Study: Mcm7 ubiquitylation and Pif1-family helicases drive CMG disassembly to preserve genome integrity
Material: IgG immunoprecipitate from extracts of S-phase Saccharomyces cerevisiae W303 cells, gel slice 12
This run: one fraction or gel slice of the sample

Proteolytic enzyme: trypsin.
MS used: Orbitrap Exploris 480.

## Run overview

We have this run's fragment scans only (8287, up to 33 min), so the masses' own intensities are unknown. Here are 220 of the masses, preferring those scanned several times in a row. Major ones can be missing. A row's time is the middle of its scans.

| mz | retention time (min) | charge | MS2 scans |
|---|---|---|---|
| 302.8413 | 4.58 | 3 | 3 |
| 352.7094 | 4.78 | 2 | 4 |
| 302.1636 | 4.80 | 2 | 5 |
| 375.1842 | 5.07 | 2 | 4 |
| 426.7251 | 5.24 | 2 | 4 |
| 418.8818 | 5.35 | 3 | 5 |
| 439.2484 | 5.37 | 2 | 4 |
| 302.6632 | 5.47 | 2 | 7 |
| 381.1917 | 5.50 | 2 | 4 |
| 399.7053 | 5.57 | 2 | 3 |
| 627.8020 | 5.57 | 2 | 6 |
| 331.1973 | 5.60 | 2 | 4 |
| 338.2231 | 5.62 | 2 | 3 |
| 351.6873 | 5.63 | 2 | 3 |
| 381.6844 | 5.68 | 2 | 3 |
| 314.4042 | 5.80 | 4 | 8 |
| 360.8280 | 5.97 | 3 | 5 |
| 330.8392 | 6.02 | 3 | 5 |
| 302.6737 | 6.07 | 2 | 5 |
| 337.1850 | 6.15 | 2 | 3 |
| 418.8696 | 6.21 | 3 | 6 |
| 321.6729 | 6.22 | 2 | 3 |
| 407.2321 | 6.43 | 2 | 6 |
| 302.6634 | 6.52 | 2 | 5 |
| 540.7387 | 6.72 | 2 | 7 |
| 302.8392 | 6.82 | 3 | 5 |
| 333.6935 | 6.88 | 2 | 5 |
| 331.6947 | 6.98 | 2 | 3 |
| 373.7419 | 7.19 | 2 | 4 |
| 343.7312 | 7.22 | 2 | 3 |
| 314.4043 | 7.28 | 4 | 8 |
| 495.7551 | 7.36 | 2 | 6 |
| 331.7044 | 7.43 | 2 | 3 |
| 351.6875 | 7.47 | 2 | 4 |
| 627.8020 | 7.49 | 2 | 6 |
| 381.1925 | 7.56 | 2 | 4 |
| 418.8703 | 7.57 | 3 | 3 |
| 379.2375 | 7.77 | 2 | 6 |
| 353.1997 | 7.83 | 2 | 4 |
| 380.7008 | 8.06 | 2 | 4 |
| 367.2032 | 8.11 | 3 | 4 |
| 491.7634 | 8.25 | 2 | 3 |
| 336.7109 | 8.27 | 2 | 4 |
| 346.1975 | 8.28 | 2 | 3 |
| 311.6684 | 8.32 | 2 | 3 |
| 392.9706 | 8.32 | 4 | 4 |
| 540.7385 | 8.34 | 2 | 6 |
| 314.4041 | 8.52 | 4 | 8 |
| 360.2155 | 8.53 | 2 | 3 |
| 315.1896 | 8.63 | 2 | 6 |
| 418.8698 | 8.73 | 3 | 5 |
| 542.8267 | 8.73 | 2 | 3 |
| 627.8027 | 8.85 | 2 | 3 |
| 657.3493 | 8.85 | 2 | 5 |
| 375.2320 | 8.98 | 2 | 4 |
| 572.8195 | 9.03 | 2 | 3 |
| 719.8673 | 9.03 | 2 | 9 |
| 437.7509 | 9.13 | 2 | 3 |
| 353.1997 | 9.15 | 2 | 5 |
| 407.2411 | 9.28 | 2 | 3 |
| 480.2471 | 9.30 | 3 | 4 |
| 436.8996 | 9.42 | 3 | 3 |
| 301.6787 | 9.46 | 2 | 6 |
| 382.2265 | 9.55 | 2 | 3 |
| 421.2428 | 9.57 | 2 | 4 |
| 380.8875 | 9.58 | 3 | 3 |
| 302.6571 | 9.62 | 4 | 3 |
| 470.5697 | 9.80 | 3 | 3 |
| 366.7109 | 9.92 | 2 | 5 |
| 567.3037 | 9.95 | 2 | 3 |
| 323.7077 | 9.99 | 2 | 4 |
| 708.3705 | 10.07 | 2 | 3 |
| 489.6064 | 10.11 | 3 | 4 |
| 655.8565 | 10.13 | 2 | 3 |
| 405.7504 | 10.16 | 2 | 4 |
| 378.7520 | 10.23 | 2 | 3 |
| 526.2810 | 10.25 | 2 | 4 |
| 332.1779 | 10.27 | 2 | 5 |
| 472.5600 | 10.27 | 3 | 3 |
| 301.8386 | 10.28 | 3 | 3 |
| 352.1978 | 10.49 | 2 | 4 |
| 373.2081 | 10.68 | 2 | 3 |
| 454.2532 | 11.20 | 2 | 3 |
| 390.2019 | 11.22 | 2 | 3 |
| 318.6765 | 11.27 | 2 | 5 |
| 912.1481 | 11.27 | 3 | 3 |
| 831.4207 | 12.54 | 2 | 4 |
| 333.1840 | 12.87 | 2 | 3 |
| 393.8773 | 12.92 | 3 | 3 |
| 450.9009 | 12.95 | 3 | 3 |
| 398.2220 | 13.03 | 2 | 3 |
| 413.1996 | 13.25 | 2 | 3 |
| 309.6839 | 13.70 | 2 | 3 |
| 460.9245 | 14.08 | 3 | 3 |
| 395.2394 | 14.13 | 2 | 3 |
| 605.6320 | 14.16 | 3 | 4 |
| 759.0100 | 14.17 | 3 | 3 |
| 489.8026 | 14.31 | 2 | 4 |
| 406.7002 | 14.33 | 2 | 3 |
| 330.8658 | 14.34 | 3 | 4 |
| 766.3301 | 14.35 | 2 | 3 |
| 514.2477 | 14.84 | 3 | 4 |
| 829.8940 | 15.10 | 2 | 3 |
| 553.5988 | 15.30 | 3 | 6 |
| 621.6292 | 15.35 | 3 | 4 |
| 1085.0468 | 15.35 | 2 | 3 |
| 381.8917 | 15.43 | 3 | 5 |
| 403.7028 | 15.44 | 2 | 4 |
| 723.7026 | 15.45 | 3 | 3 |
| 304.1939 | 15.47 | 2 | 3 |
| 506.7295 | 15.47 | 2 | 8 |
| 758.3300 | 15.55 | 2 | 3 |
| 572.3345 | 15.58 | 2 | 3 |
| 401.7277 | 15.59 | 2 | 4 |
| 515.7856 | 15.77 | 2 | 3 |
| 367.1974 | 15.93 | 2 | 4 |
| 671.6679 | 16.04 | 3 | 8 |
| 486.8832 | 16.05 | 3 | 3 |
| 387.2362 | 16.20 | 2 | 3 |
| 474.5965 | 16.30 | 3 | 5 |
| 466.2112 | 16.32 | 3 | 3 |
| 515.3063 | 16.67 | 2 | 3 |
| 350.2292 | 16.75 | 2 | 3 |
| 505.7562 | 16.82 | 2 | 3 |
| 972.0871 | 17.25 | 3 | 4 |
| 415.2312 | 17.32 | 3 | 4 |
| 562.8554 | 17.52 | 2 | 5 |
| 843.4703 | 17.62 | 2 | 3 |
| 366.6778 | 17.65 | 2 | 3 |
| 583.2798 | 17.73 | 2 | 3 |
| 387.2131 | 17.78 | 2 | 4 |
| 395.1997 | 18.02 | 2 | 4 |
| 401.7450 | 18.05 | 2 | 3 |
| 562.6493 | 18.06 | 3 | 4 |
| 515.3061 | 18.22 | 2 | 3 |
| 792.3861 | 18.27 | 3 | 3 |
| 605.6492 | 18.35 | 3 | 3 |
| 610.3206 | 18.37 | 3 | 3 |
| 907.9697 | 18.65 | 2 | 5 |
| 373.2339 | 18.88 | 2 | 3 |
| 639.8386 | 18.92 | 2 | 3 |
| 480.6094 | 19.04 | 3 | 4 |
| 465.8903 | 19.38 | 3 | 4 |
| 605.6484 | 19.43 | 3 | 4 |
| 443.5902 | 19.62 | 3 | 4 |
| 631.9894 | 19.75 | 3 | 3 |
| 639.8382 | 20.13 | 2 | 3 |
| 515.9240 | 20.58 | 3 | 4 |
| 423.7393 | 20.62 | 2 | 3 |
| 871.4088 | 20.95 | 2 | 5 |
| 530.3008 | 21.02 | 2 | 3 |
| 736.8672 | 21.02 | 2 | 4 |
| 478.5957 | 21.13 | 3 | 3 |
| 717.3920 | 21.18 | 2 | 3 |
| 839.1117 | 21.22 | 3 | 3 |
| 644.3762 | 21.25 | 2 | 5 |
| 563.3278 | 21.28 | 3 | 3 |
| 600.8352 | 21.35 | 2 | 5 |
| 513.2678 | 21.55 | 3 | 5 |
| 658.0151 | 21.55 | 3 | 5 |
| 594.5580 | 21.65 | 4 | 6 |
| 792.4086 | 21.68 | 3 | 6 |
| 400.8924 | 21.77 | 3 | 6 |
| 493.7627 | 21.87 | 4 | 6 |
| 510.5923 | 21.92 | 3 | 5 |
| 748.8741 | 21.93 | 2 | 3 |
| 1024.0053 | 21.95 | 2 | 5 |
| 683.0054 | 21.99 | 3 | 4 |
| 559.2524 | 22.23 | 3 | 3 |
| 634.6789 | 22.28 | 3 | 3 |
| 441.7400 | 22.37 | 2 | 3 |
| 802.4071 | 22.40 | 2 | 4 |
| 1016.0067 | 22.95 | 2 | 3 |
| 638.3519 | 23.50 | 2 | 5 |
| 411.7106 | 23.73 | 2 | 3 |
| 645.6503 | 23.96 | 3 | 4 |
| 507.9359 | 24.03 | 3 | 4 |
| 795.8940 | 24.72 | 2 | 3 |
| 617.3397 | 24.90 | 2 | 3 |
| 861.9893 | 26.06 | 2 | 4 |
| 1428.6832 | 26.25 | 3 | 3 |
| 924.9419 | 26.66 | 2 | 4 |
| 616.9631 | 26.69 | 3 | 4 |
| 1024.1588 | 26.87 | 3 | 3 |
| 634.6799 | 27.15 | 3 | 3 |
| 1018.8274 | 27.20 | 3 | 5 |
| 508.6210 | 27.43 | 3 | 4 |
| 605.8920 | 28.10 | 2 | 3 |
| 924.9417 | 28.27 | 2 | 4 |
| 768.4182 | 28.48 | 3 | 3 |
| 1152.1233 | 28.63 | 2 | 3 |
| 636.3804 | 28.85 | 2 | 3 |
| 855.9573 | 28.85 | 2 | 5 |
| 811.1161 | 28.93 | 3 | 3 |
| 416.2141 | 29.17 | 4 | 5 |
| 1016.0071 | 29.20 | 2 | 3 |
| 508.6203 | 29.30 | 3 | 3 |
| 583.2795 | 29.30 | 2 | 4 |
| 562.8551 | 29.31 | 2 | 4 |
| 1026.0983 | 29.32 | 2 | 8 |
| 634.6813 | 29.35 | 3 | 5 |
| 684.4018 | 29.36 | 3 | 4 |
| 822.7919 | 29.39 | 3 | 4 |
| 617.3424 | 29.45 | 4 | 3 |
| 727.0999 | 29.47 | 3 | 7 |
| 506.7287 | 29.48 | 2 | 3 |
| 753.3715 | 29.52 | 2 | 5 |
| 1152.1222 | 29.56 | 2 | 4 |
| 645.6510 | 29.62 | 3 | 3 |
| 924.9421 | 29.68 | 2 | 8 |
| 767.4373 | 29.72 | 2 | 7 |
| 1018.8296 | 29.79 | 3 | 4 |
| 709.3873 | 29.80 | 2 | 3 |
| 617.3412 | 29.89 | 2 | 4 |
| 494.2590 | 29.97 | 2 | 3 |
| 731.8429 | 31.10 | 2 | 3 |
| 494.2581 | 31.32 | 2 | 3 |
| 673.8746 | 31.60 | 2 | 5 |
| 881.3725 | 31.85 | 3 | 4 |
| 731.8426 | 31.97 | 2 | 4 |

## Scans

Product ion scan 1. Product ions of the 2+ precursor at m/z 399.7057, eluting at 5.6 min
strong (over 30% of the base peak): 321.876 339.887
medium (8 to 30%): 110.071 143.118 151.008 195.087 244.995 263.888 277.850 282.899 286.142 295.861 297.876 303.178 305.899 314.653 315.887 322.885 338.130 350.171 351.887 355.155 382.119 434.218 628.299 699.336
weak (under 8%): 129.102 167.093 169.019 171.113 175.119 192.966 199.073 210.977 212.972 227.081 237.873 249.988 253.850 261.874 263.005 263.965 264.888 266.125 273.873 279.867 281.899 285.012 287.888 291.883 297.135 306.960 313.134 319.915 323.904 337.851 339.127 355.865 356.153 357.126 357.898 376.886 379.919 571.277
Assignments: 110.071 (imm H), 143.118 (a2), 171.113 (b2), 175.119 (y1), 266.125 (int. AGH), 286.142 (y5 2+), 303.178 (y3), 314.653 (y6 2+), 350.171 (y7 2+), 434.218 (y4), 571.277 (y5), 628.299 (y6), 699.336 (y7)
Sequences that fit: {"VAGHMAGR": "99%"}
Source protein: Replication factor C subunit 1 (RFC1, P38630)

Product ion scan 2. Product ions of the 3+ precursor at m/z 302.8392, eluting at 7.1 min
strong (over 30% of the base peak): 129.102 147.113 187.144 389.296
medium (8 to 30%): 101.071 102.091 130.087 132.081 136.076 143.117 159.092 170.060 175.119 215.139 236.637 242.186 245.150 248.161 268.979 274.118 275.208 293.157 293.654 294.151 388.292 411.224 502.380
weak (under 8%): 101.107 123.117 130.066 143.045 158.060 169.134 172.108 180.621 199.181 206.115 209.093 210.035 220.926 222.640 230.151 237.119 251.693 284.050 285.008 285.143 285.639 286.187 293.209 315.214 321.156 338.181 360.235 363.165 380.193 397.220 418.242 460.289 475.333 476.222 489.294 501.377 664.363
Assignments: 101.107 (imm K), 129.102 (y1-H2O), 130.087 (y1-NH3), 136.076 (imm Y), 147.113 (y1), 206.115 (y3 2+), 230.151 (y2-H2O), 248.161 (y2), 380.193 (b4-NH3), 397.220 (b4), 411.224 (y3), 664.363 (y6)
Sequences that fit: {"NKPGVYTK": "98%"}
Source protein: Trypsin (P00761, Sus scrofa), a common contaminant

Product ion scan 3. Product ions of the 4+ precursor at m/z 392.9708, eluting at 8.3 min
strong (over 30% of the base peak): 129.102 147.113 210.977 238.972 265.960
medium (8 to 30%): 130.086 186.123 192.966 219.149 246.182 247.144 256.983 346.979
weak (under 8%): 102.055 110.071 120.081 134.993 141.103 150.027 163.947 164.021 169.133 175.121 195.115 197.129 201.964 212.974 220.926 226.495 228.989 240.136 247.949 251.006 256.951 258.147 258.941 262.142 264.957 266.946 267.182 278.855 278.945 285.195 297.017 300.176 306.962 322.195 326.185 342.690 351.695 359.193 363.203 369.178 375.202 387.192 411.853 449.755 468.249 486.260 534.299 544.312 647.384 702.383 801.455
Assignments: 102.055 (imm E), 129.102 (y1-H2O), 130.086 (y1-NH3), 147.113 (y1), 186.123 (b2), 262.142 (y2), 267.182 (b3-H2O), 285.195 (b3), 300.176 (y9 3+), 342.690 (y7-H2O 2+), 351.695 (y7 2+), 359.193 (y3), 449.755 (y9 2+), 544.312 (y5), 702.383 (y7), 801.455 (y8)
Sequences that fit: {"GKVEKEPVGTGKPDK": "99%"}
Source protein: Ribosome biogenesis protein TSR1 (TSR1, Q07381)

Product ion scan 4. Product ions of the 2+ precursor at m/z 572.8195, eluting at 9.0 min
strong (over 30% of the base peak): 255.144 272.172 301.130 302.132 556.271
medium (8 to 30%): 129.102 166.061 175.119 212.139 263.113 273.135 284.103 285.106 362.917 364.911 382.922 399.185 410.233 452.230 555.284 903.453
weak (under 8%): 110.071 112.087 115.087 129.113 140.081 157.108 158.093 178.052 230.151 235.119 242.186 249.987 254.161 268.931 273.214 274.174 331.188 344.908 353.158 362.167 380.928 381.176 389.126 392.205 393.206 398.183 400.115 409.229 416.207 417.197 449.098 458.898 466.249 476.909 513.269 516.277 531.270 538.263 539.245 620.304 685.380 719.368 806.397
Assignments: 112.087 (imm R-NH3), 129.113 (imm R), 157.108 (y1-H2O), 158.093 (y1-NH3), 175.119 (y1), 242.186 (b2), 452.230 (y8 2+), 516.277 (y9 2+), 620.304 (y5), 719.368 (y6), 806.397 (y7), 903.453 (y8)
Sequences that fit: {"IKPSVSDKDR": "90%"}
Source protein: Ribosome biogenesis ATPase RIX7 (RIX7, Q07844)

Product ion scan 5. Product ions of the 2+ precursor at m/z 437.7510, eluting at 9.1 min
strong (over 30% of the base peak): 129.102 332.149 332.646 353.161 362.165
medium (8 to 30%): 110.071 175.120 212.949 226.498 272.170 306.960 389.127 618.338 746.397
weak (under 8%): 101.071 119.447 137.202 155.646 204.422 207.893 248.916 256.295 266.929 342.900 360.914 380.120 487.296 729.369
Assignments: 101.071 (imm Q), 175.120 (y1), 487.296 (y4), 618.338 (y5), 729.369 (y6-NH3), 746.397 (y6)
Sequences that fit: {"KQMAQIR": "90%"}
Source protein: Cell division control protein 48 (CDC48, P25694)

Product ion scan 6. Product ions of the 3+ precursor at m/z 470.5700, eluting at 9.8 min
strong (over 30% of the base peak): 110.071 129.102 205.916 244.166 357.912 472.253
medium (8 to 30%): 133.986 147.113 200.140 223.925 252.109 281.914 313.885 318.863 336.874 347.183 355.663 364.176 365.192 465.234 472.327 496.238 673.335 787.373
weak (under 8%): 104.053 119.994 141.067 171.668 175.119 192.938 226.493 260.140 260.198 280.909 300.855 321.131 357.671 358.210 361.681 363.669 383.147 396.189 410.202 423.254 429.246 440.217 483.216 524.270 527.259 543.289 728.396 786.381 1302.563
Assignments: 104.053 (imm M), 110.071 (imm H), 129.102 (y1-H2O), 147.113 (y1), 244.166 (y2), 252.109 (b2), 347.183 (b3-H2O), 358.210 (y3), 365.192 (b3), 429.246 (y4), 496.238 (b4), 543.289 (y5), 786.381 (y7)
Sequences that fit: {"HNIMKNENANPK": "99%"}
Source protein: Cell division control protein 53 (CDC53, Q12018)

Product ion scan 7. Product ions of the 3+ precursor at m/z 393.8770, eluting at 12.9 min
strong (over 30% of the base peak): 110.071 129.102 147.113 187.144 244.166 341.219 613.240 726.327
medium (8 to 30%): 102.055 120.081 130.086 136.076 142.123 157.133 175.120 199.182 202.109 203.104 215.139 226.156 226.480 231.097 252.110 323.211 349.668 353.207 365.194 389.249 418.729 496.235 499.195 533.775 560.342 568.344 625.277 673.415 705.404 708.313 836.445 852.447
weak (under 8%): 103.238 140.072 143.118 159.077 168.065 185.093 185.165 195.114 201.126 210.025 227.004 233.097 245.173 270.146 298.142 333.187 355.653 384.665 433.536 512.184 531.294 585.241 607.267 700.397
Assignments: 102.055 (imm E), 110.071 (imm H), 129.102 (y1-H2O), 130.086 (y1-NH3), 147.113 (y1), 187.144 (a2), 195.114 (int. PP), 203.104 (int. TE-CO), 215.139 (b2), 226.156 (y2-H2O), 231.097 (int. TE), 244.166 (y2), 252.110 (int. HN), 323.211 (y3-H2O), 341.219 (y3), 353.207 (y6 2+), 365.194 (int. HNI), 418.729 (y7 2+), 496.235 (int. MHNI), 499.195 (int. TEMH), 533.775 (y9 2+), 568.344 (y5), 705.404 (y6), 708.313 (b6-H2O), 726.327 (b6), 836.445 (y7)
Sequences that fit: {"ITEMHNIPPK": "99%"}
Source protein: Nuclear polyadenylated RNA-binding protein 3 (NAB3, P38996)

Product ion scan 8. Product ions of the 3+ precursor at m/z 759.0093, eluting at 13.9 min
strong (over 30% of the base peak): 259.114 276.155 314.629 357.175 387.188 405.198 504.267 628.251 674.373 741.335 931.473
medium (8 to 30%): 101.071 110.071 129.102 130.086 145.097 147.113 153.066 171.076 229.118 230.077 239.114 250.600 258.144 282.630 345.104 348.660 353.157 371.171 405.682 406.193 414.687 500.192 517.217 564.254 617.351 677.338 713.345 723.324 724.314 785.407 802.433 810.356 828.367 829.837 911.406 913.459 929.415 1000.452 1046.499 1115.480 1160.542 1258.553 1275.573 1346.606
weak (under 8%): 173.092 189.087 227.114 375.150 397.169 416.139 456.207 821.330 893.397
Assignments: 101.071 (imm Q), 110.071 (imm H), 129.102 (y1-H2O), 130.086 (y1-NH3), 145.097 (int. TA-CO), 147.113 (y1), 171.076 (int. ST-H2O), 173.092 (int. TA), 189.087 (int. ST), 229.118 (int. VE), 230.077 (int. DN), 239.114 (b2), 250.600 (b4 2+), 258.144 (y2-H2O), 276.155 (y2), 314.629 (b5 2+), 345.104 (int. DND), 353.157 (b3), 371.171 (b6 2+), 375.150 (int. STAD), 387.188 (y3-H2O), 405.198 (y3), 405.682 (b7-H2O 2+), 414.687 (b7 2+), 416.139 (int. ADND), 456.207 (b8-H2O 2+), 500.192 (b4), 504.267 (y4), 564.254 (b5-CH4SO), 617.351 (y5), 628.251 (b5), 674.373 (y6), 677.338 (b6-CH4SO), 713.345 (a6), 723.324 (b6-H2O), 724.314 (b6-NH3), 741.335 (b6), 785.407 (y7-NH3), 802.433 (y7), 810.356 (b7-H2O), 821.330 (b15-NH3 2+), 828.367 (b7), 829.837 (b15 2+), 911.406 (b8-H2O), 913.459 (y8-H2O), 929.415 (b8), 931.473 (y8), 1000.452 (b9), 1046.499 (y9), 1115.480 (b10), 1160.542 (y10), 1258.553 (y11-NH3), 1275.573 (y11), 1346.606 (y12)
Sequences that fit: {"HTNM[+15.9949]QISTADNDEQGIVEEK": "99%"}
Source protein: Protein DIA2 (DIA2, Q08496)

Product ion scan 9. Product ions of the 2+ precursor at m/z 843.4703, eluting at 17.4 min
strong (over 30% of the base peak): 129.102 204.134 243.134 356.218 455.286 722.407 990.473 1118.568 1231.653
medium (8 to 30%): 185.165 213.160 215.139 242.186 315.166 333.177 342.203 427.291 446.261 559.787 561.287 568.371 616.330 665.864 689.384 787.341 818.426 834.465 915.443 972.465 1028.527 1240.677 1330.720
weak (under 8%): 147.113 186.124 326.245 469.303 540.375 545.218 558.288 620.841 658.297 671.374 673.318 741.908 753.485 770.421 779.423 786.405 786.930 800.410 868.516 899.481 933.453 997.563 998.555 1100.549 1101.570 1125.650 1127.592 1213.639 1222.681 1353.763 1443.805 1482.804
Assignments: 129.102 (y1-H2O), 147.113 (y1), 185.165 (int. IV-CO), 186.124 (y2-H2O), 204.134 (y2), 213.160 (int. IV), 215.139 (a2), 242.186 (int. LK), 243.134 (b2), 315.166 (y3-H2O), 326.245 (int. IVL), 333.177 (y3), 342.203 (int. EIV), 356.218 (b3), 427.291 (a4), 446.261 (y4), 455.286 (b4), 540.375 (a5), 559.787 (y10 2+), 561.287 (y5), 568.371 (b5), 616.330 (y11 2+), 620.841 (b11 2+), 665.864 (y12 2+), 671.374 (y6-H2O), 689.384 (y6), 722.407 (y13 2+), 741.908 (b13 2+), 753.485 (b7), 770.421 (b14 2+), 786.930 (y14 2+), 800.410 (y7-H2O), 818.426 (y7), 834.465 (p-H2O 2+), 868.516 (b8), 915.443 (y8-H2O), 933.453 (y8), 972.465 (y9-H2O), 990.473 (y9), 997.563 (b9), 1100.549 (y10-H2O), 1118.568 (y10), 1125.650 (b10), 1213.639 (y11-H2O), 1231.653 (y11), 1240.677 (b11), 1330.720 (y12), 1353.763 (b12), 1443.805 (y13), 1482.804 (b13)
Sequences that fit: {"LEIVLKGDEKDLEGK": "99%"}
Source protein: Elongation factor 2 (EFT1, P32324)

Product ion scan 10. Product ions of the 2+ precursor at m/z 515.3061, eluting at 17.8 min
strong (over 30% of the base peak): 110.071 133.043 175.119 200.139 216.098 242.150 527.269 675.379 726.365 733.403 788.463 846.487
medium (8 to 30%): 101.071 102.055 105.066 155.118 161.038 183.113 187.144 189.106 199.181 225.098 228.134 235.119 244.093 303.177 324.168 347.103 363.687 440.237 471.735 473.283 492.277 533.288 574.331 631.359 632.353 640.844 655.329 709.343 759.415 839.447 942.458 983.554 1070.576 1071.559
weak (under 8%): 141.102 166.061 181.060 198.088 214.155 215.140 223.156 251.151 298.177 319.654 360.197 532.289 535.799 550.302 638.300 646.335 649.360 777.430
Assignments: 101.071 (a2), 175.119 (y1), 214.155 (a3), 242.150 (b3), 360.197 (y3), 473.283 (y4), 574.331 (y5), 675.379 (y6), 788.463 (y7)
Sequences that fit: {"AGIITTLNAR": "99%"}
Source protein: DNA replication licensing factor MCM4 (MCM4, P30665)

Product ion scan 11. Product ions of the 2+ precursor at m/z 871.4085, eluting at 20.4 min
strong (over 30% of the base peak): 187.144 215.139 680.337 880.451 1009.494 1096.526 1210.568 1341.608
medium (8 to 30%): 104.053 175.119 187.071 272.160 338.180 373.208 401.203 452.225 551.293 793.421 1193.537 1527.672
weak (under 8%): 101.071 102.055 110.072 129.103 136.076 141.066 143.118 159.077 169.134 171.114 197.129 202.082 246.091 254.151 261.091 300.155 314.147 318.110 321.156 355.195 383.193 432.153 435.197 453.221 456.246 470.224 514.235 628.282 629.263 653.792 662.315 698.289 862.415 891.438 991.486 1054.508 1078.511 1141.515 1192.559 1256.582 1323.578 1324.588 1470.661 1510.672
Assignments: 102.055 (imm E), 104.053 (imm M), 136.076 (imm Y), 143.118 (int. LG-CO), 159.077 (int. GE-CO), 171.114 (int. LG), 175.119 (y1), 187.071 (int. GE), 187.144 (a2), 197.129 (b2-H2O), 202.082 (int. NS), 215.139 (b2), 246.091 (int. MN), 254.151 (b3-H2O), 261.091 (int. EM), 272.160 (b3), 300.155 (int. LGE), 318.110 (int. GEM), 321.156 (y2-NH3), 338.180 (y2), 373.208 (a4), 383.193 (b4-H2O), 401.203 (b4), 432.153 (int. GEMN), 435.197 (y3-NH3), 452.225 (y3), 456.246 (int. LEVN), 514.235 (b5-H2O), 551.293 (y4), 629.263 (b6-NH3), 680.337 (y5), 793.421 (y6), 880.451 (y7), 991.486 (y8-H2O), 1009.494 (y8), 1078.511 (y9-H2O), 1096.526 (y9), 1192.559 (y10-H2O), 1193.537 (y10-NH3), 1210.568 (y10), 1324.588 (y11-NH3), 1341.608 (y11), 1470.661 (y12), 1527.672 (y13)
Sequences that fit: {"TLGEMNSESLEVNYR": "99%"}
Source protein: DNA replication licensing factor MCM2 (MCM2, P29469)

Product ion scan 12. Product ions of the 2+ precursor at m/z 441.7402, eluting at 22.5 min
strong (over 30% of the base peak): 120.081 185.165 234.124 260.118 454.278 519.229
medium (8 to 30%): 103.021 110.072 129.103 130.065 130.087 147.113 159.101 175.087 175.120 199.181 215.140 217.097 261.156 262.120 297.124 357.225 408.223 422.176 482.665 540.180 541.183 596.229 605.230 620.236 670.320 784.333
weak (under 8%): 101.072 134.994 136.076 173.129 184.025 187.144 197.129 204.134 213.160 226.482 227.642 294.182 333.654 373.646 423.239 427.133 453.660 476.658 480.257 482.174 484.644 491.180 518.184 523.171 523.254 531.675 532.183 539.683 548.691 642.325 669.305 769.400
Assignments: 120.081 (imm F), 129.103 (y1-H2O), 130.087 (y1-NH3), 147.113 (y1), 185.165 (a2), 204.134 (y2), 213.160 (b2), 261.156 (y3), 262.120 (int. FGG), 408.223 (y4), 523.254 (y5), 670.320 (y6), 769.400 (y7)
Sequences that fit: {"LVFDFGGK": "99%"}
Source protein: DNA polymerase alpha-binding protein (CTF4, Q01454)

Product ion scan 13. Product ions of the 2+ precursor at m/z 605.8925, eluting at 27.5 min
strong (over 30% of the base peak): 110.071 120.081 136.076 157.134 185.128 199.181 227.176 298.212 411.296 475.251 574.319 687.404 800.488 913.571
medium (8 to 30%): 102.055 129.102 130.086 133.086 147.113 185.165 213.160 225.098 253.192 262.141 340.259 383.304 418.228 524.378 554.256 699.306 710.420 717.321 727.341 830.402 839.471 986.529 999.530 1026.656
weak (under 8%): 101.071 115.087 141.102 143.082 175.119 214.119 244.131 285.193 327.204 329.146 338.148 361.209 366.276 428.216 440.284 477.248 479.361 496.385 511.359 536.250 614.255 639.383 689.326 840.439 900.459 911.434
Assignments: 129.102 (y1-H2O), 130.086 (y1-NH3), 147.113 (y1), 157.134 (a2), 185.128 (b2), 185.165 (int. LV-CO), 199.181 (int. LL-CO), 213.160 (int. LV), 214.119 (int. VGG), 227.176 (int. LL), 244.131 (y2-H2O), 262.141 (y2), 298.212 (b3), 327.204 (int. LVGG), 329.146 (int. GGVD), 340.259 (int. LLL), 361.209 (y3), 383.304 (a4), 411.296 (b4), 418.228 (y4), 475.251 (y5), 496.385 (a5), 524.378 (b5), 574.319 (y6), 687.404 (y7), 800.488 (y8), 913.571 (y9), 1026.656 (y10)
Sequences that fit: {"ALLLLLVGGVDK": "99%"}
Source protein: DNA replication licensing factor MCM7 (MCM7, P38132)
Probable co-eluting peptide: HSVTEYIFEAHEIIK (3+), giving 225.098 (b2), 554.256 (b5), 639.383 (y5), 710.420 (y6), 717.321 (b6), 830.402 (b7), 986.529 (y8)

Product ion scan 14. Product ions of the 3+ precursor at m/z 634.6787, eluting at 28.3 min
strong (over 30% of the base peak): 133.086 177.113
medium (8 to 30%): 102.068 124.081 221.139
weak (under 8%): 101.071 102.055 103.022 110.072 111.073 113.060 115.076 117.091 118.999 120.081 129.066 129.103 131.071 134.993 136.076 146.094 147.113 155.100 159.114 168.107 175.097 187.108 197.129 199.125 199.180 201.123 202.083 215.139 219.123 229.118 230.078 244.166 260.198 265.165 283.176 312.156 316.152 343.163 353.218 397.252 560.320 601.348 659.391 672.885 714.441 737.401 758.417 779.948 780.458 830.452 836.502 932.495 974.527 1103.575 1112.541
Assignments: 102.055 (a1), 110.072 (imm H), 129.103 (y1-H2O), 136.076 (imm Y), 147.113 (y1), 215.139 (a2), 260.198 (y2), 312.156 (b3-H2O), 397.252 (y3), 560.320 (y4), 659.391 (y5), 672.885 (y11 2+), 737.401 (y12 2+), 830.452 (y14 2+), 974.527 (y8), 1103.575 (y9), 1112.541 (b10-H2O)
Sequences that fit: {"EISVELKESDLVYHIK": "90%"}
Source protein: NEDD8-like protein RUB1 (RUB1, Q03919)

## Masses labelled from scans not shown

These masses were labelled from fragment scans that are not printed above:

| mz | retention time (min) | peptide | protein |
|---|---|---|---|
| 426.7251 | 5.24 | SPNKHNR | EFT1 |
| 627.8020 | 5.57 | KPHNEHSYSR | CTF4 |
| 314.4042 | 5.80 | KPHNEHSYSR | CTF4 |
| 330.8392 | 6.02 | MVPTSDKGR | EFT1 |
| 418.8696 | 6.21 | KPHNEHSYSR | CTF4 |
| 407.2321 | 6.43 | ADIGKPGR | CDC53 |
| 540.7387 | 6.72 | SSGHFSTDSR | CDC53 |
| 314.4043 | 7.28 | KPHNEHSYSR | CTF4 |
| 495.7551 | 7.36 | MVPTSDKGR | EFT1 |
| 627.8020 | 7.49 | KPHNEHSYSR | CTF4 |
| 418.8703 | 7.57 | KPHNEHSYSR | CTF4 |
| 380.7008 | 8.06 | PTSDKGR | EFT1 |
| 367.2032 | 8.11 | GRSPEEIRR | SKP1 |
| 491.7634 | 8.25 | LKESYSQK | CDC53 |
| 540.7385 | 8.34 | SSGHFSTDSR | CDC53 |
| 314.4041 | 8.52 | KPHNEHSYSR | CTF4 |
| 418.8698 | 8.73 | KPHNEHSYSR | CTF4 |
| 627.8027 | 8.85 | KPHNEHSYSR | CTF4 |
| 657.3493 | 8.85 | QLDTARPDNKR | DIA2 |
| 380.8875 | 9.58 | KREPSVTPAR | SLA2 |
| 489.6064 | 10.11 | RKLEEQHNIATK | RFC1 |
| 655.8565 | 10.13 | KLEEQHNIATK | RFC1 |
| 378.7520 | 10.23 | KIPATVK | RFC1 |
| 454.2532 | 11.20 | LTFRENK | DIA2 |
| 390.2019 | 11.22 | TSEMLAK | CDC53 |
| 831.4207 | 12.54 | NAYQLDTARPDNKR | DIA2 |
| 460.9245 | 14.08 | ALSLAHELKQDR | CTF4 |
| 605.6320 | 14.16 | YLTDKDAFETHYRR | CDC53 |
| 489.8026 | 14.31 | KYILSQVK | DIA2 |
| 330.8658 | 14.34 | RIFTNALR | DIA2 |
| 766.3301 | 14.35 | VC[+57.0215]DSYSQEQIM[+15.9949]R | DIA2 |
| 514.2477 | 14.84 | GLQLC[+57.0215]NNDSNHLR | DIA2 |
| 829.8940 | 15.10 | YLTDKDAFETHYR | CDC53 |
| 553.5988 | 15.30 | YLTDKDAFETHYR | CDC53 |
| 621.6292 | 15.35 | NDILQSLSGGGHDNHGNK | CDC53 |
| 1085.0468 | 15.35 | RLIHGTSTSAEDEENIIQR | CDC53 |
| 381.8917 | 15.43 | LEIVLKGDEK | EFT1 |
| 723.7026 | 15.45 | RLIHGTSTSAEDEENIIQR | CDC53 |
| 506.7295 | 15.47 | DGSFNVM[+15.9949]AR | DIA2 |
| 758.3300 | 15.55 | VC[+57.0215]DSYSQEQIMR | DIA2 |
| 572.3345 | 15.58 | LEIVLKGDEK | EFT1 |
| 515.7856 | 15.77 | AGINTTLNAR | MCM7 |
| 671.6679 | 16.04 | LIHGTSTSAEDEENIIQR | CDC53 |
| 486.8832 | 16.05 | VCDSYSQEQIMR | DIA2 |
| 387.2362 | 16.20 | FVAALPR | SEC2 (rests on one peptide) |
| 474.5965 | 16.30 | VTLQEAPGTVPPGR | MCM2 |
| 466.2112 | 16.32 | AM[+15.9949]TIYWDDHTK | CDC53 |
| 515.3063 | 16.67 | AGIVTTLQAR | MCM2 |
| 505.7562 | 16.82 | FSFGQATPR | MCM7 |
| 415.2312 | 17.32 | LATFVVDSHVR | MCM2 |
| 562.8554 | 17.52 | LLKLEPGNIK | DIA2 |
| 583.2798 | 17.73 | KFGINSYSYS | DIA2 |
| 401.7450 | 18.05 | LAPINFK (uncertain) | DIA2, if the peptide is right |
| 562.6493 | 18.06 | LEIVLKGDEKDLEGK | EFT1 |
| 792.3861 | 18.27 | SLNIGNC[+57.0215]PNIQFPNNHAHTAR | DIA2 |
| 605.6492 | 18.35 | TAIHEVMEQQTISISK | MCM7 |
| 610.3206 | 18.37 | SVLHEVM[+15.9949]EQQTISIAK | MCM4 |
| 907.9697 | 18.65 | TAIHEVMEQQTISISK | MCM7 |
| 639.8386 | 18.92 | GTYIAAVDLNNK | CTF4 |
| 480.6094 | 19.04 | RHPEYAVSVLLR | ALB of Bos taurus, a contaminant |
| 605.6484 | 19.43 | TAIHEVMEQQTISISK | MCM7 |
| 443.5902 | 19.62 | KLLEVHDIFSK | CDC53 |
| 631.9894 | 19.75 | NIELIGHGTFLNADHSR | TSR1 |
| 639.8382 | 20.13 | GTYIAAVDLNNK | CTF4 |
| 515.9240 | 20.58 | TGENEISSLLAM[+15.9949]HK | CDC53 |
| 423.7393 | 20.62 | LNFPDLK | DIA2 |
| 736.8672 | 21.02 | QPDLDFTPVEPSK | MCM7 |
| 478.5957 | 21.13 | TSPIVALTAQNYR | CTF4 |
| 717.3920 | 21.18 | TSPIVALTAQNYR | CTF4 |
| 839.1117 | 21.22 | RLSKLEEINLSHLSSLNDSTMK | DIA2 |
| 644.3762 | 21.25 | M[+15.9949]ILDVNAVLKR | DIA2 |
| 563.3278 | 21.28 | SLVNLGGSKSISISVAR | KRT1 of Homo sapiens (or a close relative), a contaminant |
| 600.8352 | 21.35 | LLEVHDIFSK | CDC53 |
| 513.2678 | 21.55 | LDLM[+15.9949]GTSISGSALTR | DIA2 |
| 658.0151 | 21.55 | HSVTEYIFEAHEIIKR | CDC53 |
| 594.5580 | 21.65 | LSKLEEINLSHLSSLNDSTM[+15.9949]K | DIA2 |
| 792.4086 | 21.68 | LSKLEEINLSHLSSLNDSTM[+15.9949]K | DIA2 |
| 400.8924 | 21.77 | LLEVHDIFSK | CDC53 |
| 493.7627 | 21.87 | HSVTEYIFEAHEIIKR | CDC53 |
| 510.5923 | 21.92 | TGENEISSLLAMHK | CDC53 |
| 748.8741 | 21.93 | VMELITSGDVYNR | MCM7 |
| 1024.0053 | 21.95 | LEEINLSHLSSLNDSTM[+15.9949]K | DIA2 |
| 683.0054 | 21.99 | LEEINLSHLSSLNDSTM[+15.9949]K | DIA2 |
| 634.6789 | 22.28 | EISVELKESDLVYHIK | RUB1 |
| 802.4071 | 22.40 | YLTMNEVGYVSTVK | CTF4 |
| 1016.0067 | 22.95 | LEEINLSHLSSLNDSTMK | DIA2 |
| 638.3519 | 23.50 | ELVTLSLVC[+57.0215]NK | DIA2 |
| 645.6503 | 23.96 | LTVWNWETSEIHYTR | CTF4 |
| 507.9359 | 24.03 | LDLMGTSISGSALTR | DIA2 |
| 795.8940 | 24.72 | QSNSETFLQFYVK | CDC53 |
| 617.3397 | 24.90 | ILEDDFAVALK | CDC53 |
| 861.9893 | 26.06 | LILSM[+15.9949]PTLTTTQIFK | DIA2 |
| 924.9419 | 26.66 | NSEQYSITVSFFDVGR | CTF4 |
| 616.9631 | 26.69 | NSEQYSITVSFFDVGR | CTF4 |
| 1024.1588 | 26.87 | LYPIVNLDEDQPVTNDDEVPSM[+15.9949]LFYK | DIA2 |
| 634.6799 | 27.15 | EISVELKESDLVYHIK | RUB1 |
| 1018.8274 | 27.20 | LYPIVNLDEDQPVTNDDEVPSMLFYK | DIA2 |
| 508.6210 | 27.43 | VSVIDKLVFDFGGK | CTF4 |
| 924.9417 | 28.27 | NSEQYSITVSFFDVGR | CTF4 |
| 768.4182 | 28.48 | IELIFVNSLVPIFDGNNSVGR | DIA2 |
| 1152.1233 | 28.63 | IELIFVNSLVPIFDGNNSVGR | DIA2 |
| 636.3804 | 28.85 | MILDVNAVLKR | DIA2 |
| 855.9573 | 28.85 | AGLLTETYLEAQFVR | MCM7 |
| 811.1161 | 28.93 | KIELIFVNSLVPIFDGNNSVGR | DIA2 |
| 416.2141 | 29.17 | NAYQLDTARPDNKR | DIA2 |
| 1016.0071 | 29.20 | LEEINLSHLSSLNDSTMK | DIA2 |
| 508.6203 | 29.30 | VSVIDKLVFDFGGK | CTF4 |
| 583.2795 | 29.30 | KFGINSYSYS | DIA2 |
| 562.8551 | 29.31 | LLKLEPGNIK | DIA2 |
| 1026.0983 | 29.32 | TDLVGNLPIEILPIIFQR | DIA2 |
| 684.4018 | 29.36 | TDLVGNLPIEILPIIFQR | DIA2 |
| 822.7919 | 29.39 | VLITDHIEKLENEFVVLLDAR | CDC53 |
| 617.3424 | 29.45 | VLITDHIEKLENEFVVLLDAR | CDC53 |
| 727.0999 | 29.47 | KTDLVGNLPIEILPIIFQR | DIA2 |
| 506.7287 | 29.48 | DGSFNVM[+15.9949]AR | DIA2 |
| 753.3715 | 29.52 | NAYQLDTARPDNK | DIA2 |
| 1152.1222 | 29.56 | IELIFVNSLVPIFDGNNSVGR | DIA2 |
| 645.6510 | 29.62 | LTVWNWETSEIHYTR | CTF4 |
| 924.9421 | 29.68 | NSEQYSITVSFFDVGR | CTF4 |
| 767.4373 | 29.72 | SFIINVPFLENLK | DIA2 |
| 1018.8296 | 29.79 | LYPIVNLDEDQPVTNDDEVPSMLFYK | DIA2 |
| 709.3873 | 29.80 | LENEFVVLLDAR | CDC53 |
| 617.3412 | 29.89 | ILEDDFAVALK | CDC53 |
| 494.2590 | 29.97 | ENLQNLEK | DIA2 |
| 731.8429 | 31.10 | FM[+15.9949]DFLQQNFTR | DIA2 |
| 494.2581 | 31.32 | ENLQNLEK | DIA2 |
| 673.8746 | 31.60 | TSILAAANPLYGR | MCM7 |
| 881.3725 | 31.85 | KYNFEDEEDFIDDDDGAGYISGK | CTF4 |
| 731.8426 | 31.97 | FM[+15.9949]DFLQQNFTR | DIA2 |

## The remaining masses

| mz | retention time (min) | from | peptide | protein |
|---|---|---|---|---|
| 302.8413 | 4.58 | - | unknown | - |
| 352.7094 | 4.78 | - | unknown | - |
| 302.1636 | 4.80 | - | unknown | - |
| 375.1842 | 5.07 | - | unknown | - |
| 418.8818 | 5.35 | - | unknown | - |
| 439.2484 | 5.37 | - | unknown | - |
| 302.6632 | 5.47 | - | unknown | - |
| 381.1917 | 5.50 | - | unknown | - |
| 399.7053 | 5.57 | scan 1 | VAGHMAGR | RFC1 |
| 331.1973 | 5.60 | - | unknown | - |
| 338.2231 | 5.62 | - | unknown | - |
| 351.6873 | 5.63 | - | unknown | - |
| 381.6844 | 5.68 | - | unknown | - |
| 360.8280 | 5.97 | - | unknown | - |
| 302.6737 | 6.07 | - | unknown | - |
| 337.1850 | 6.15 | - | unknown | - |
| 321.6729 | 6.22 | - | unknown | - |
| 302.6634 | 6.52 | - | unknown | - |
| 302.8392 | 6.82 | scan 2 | NKPGVYTK | Trypsin (P00761) of Sus scrofa, a contaminant |
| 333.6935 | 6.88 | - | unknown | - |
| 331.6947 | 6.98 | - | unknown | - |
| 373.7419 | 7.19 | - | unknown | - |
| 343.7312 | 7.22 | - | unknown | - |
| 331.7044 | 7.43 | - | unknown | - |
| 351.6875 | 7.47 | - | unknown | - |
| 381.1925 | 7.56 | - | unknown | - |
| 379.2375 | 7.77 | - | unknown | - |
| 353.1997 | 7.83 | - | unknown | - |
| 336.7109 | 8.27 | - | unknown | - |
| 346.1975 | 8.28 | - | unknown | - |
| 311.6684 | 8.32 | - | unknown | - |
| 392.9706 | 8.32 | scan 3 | GKVEKEPVGTGKPDK | TSR1 |
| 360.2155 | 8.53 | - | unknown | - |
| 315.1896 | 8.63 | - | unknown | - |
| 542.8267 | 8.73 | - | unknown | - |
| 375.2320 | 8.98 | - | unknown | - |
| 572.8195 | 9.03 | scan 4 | IKPSVSDKDR | RIX7 |
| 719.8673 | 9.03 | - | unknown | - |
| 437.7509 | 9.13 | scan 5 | KQMAQIR | CDC48 |
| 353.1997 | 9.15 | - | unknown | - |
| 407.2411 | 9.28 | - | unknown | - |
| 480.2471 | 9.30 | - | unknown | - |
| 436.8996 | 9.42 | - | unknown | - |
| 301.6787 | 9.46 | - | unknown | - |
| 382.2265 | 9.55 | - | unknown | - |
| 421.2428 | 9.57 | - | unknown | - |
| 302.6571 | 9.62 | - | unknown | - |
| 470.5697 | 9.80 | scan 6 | HNIMKNENANPK | CDC53 |
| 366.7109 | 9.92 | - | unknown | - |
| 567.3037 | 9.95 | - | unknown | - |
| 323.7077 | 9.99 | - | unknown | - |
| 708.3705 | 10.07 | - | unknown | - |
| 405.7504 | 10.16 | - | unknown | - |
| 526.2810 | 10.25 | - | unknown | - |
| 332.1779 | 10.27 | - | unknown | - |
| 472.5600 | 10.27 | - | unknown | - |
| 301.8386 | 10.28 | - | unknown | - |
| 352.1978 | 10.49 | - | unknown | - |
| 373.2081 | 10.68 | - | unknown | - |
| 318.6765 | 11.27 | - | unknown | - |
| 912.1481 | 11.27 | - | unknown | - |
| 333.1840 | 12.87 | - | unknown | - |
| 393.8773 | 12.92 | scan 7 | ITEMHNIPPK | NAB3 |
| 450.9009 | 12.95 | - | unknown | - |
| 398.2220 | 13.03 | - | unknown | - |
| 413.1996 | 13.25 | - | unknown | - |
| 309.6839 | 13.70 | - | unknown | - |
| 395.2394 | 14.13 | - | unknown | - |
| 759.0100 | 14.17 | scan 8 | HTNM[+15.9949]QISTADNDEQGIVEEK | DIA2 |
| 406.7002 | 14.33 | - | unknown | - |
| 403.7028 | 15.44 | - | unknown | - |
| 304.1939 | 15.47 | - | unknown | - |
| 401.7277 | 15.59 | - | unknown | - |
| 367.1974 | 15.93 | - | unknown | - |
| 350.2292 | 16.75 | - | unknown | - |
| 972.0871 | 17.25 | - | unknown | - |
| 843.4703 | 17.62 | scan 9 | LEIVLKGDEKDLEGK | EFT1 |
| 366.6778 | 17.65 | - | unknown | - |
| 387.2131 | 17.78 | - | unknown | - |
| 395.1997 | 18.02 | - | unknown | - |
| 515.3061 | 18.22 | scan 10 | AGIITTLNAR | MCM4 |
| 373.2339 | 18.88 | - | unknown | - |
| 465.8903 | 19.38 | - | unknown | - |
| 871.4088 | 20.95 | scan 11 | TLGEMNSESLEVNYR | MCM2 |
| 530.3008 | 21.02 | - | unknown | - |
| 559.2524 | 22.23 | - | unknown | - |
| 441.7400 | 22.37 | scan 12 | LVFDFGGK | CTF4 |
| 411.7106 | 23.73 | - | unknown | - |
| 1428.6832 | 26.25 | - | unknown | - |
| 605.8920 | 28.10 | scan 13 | ALLLLLVGGVDK | MCM7 |
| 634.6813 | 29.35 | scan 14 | EISVELKESDLVYHIK | RUB1 |

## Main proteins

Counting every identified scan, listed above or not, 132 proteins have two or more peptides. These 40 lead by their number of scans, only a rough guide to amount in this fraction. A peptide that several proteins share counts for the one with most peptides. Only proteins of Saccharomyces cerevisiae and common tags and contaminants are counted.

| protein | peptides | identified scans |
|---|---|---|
| Protein DIA2 (DIA2, Q08496) | 164 | 1100 |
| Cell division control protein 53 (CDC53, Q12018) | 103 | 440 |
| DNA polymerase alpha-binding protein (CTF4, Q01454) | 93 | 297 |
| Elongation factor 2 (EFT1, P32324) | 87 | 248 |
| DNA replication licensing factor MCM7 (MCM7, P38132) | 56 | 162 |
| DNA replication licensing factor MCM2 (MCM2, P29469) | 45 | 98 |
| DNA replication licensing factor MCM4 (MCM4, P30665) | 53 | 97 |
| DNA replication licensing factor MCM3 (MCM3, P24279) | 45 | 78 |
| Cell division control protein 48 (CDC48, P25694) | 43 | 72 |
| DNA topoisomerase 1 (TOP1, P04786) | 36 | 57 |
| FACT complex subunit SPT16 (SPT16, P32558) | 36 | 50 |
| C-1-tetrahydrofolate synthase, mitochondrial (MIS1, P09440) | 29 | 42 |
| DNA replication licensing factor MCM6 (MCM6, P53091) | 28 | 42 |
| Trypsin (P00761, Sus scrofa), a common contaminant | 7 | 42 |
| Keratin, type II cytoskeletal 1 (KRT1, P04264, Homo sapiens), a common contaminant | 28 | 39 |
| Coatomer subunit beta (SEC26, P41810) | 27 | 37 |
| Replication factor C subunit 1 (RFC1, P38630) | 22 | 36 |
| Ribosome biogenesis protein TSR1 (TSR1, Q07381) | 21 | 36 |
| NEDD8-like protein RUB1 (RUB1, Q03919) | 9 | 35 |
| Protein SLA2 (SLA2, P33338) | 25 | 34 |
| Albumin (ALB, P02769, Bos taurus), a common contaminant | 21 | 34 |
| Immunoglobulin G-binding protein A (spa, P38507, Staphylococcus aureus), a common contaminant | 13 | 34 |
| ATP-dependent RNA helicase HCA4 (HCA4, P20448) (or a close relative) | 23 | 32 |
| Coatomer subunit gamma (SEC21, P32074) | 26 | 31 |
| Topoisomerase 1-associated factor 1 (TOF1, P53840) | 22 | 29 |
| NET1-associated nuclear protein 1 (NAN1, Q02931) | 20 | 29 |
| C-1-tetrahydrofolate synthase, cytoplasmic (ADE3, P07245) | 22 | 28 |
| Nuclear polyadenylated RNA-binding protein 3 (NAB3, P38996) | 16 | 28 |
| Keratin, type I cytoskeletal 9 (KRT9, P35527, Homo sapiens), a common contaminant | 18 | 25 |
| Keratin, type I cytoskeletal 10 (KRT10, P13645, Homo sapiens), a common contaminant | 16 | 25 |
| 26S proteasome regulatory subunit RPN2 (RPN2, P32565) | 19 | 24 |
| ATP-dependent 6-phosphofructokinase subunit beta (PFK2, P16862) | 20 | 23 |
| ATP-dependent RNA helicase DRS1 (DRS1, P32892) | 18 | 21 |
| Ribosome biogenesis protein ERB1 (ERB1, Q04660) | 15 | 21 |
| Mediator of replication checkpoint protein 1 (MRC1, P25588) | 14 | 20 |
| Minichromosome maintenance protein 5 (MCM5, P29496) | 18 | 19 |
| ATP-dependent RNA helicase MAK5 (MAK5, P38112) | 16 | 18 |
| mRNA-binding protein PUF3 (PUF3, Q07807) | 16 | 18 |
| Keratin, type II cytoskeletal 2 epidermal (KRT2, P35908, Homo sapiens), a common contaminant | 15 | 18 |
| Glycogen phosphorylase (GPH1, P06738) | 16 | 17 |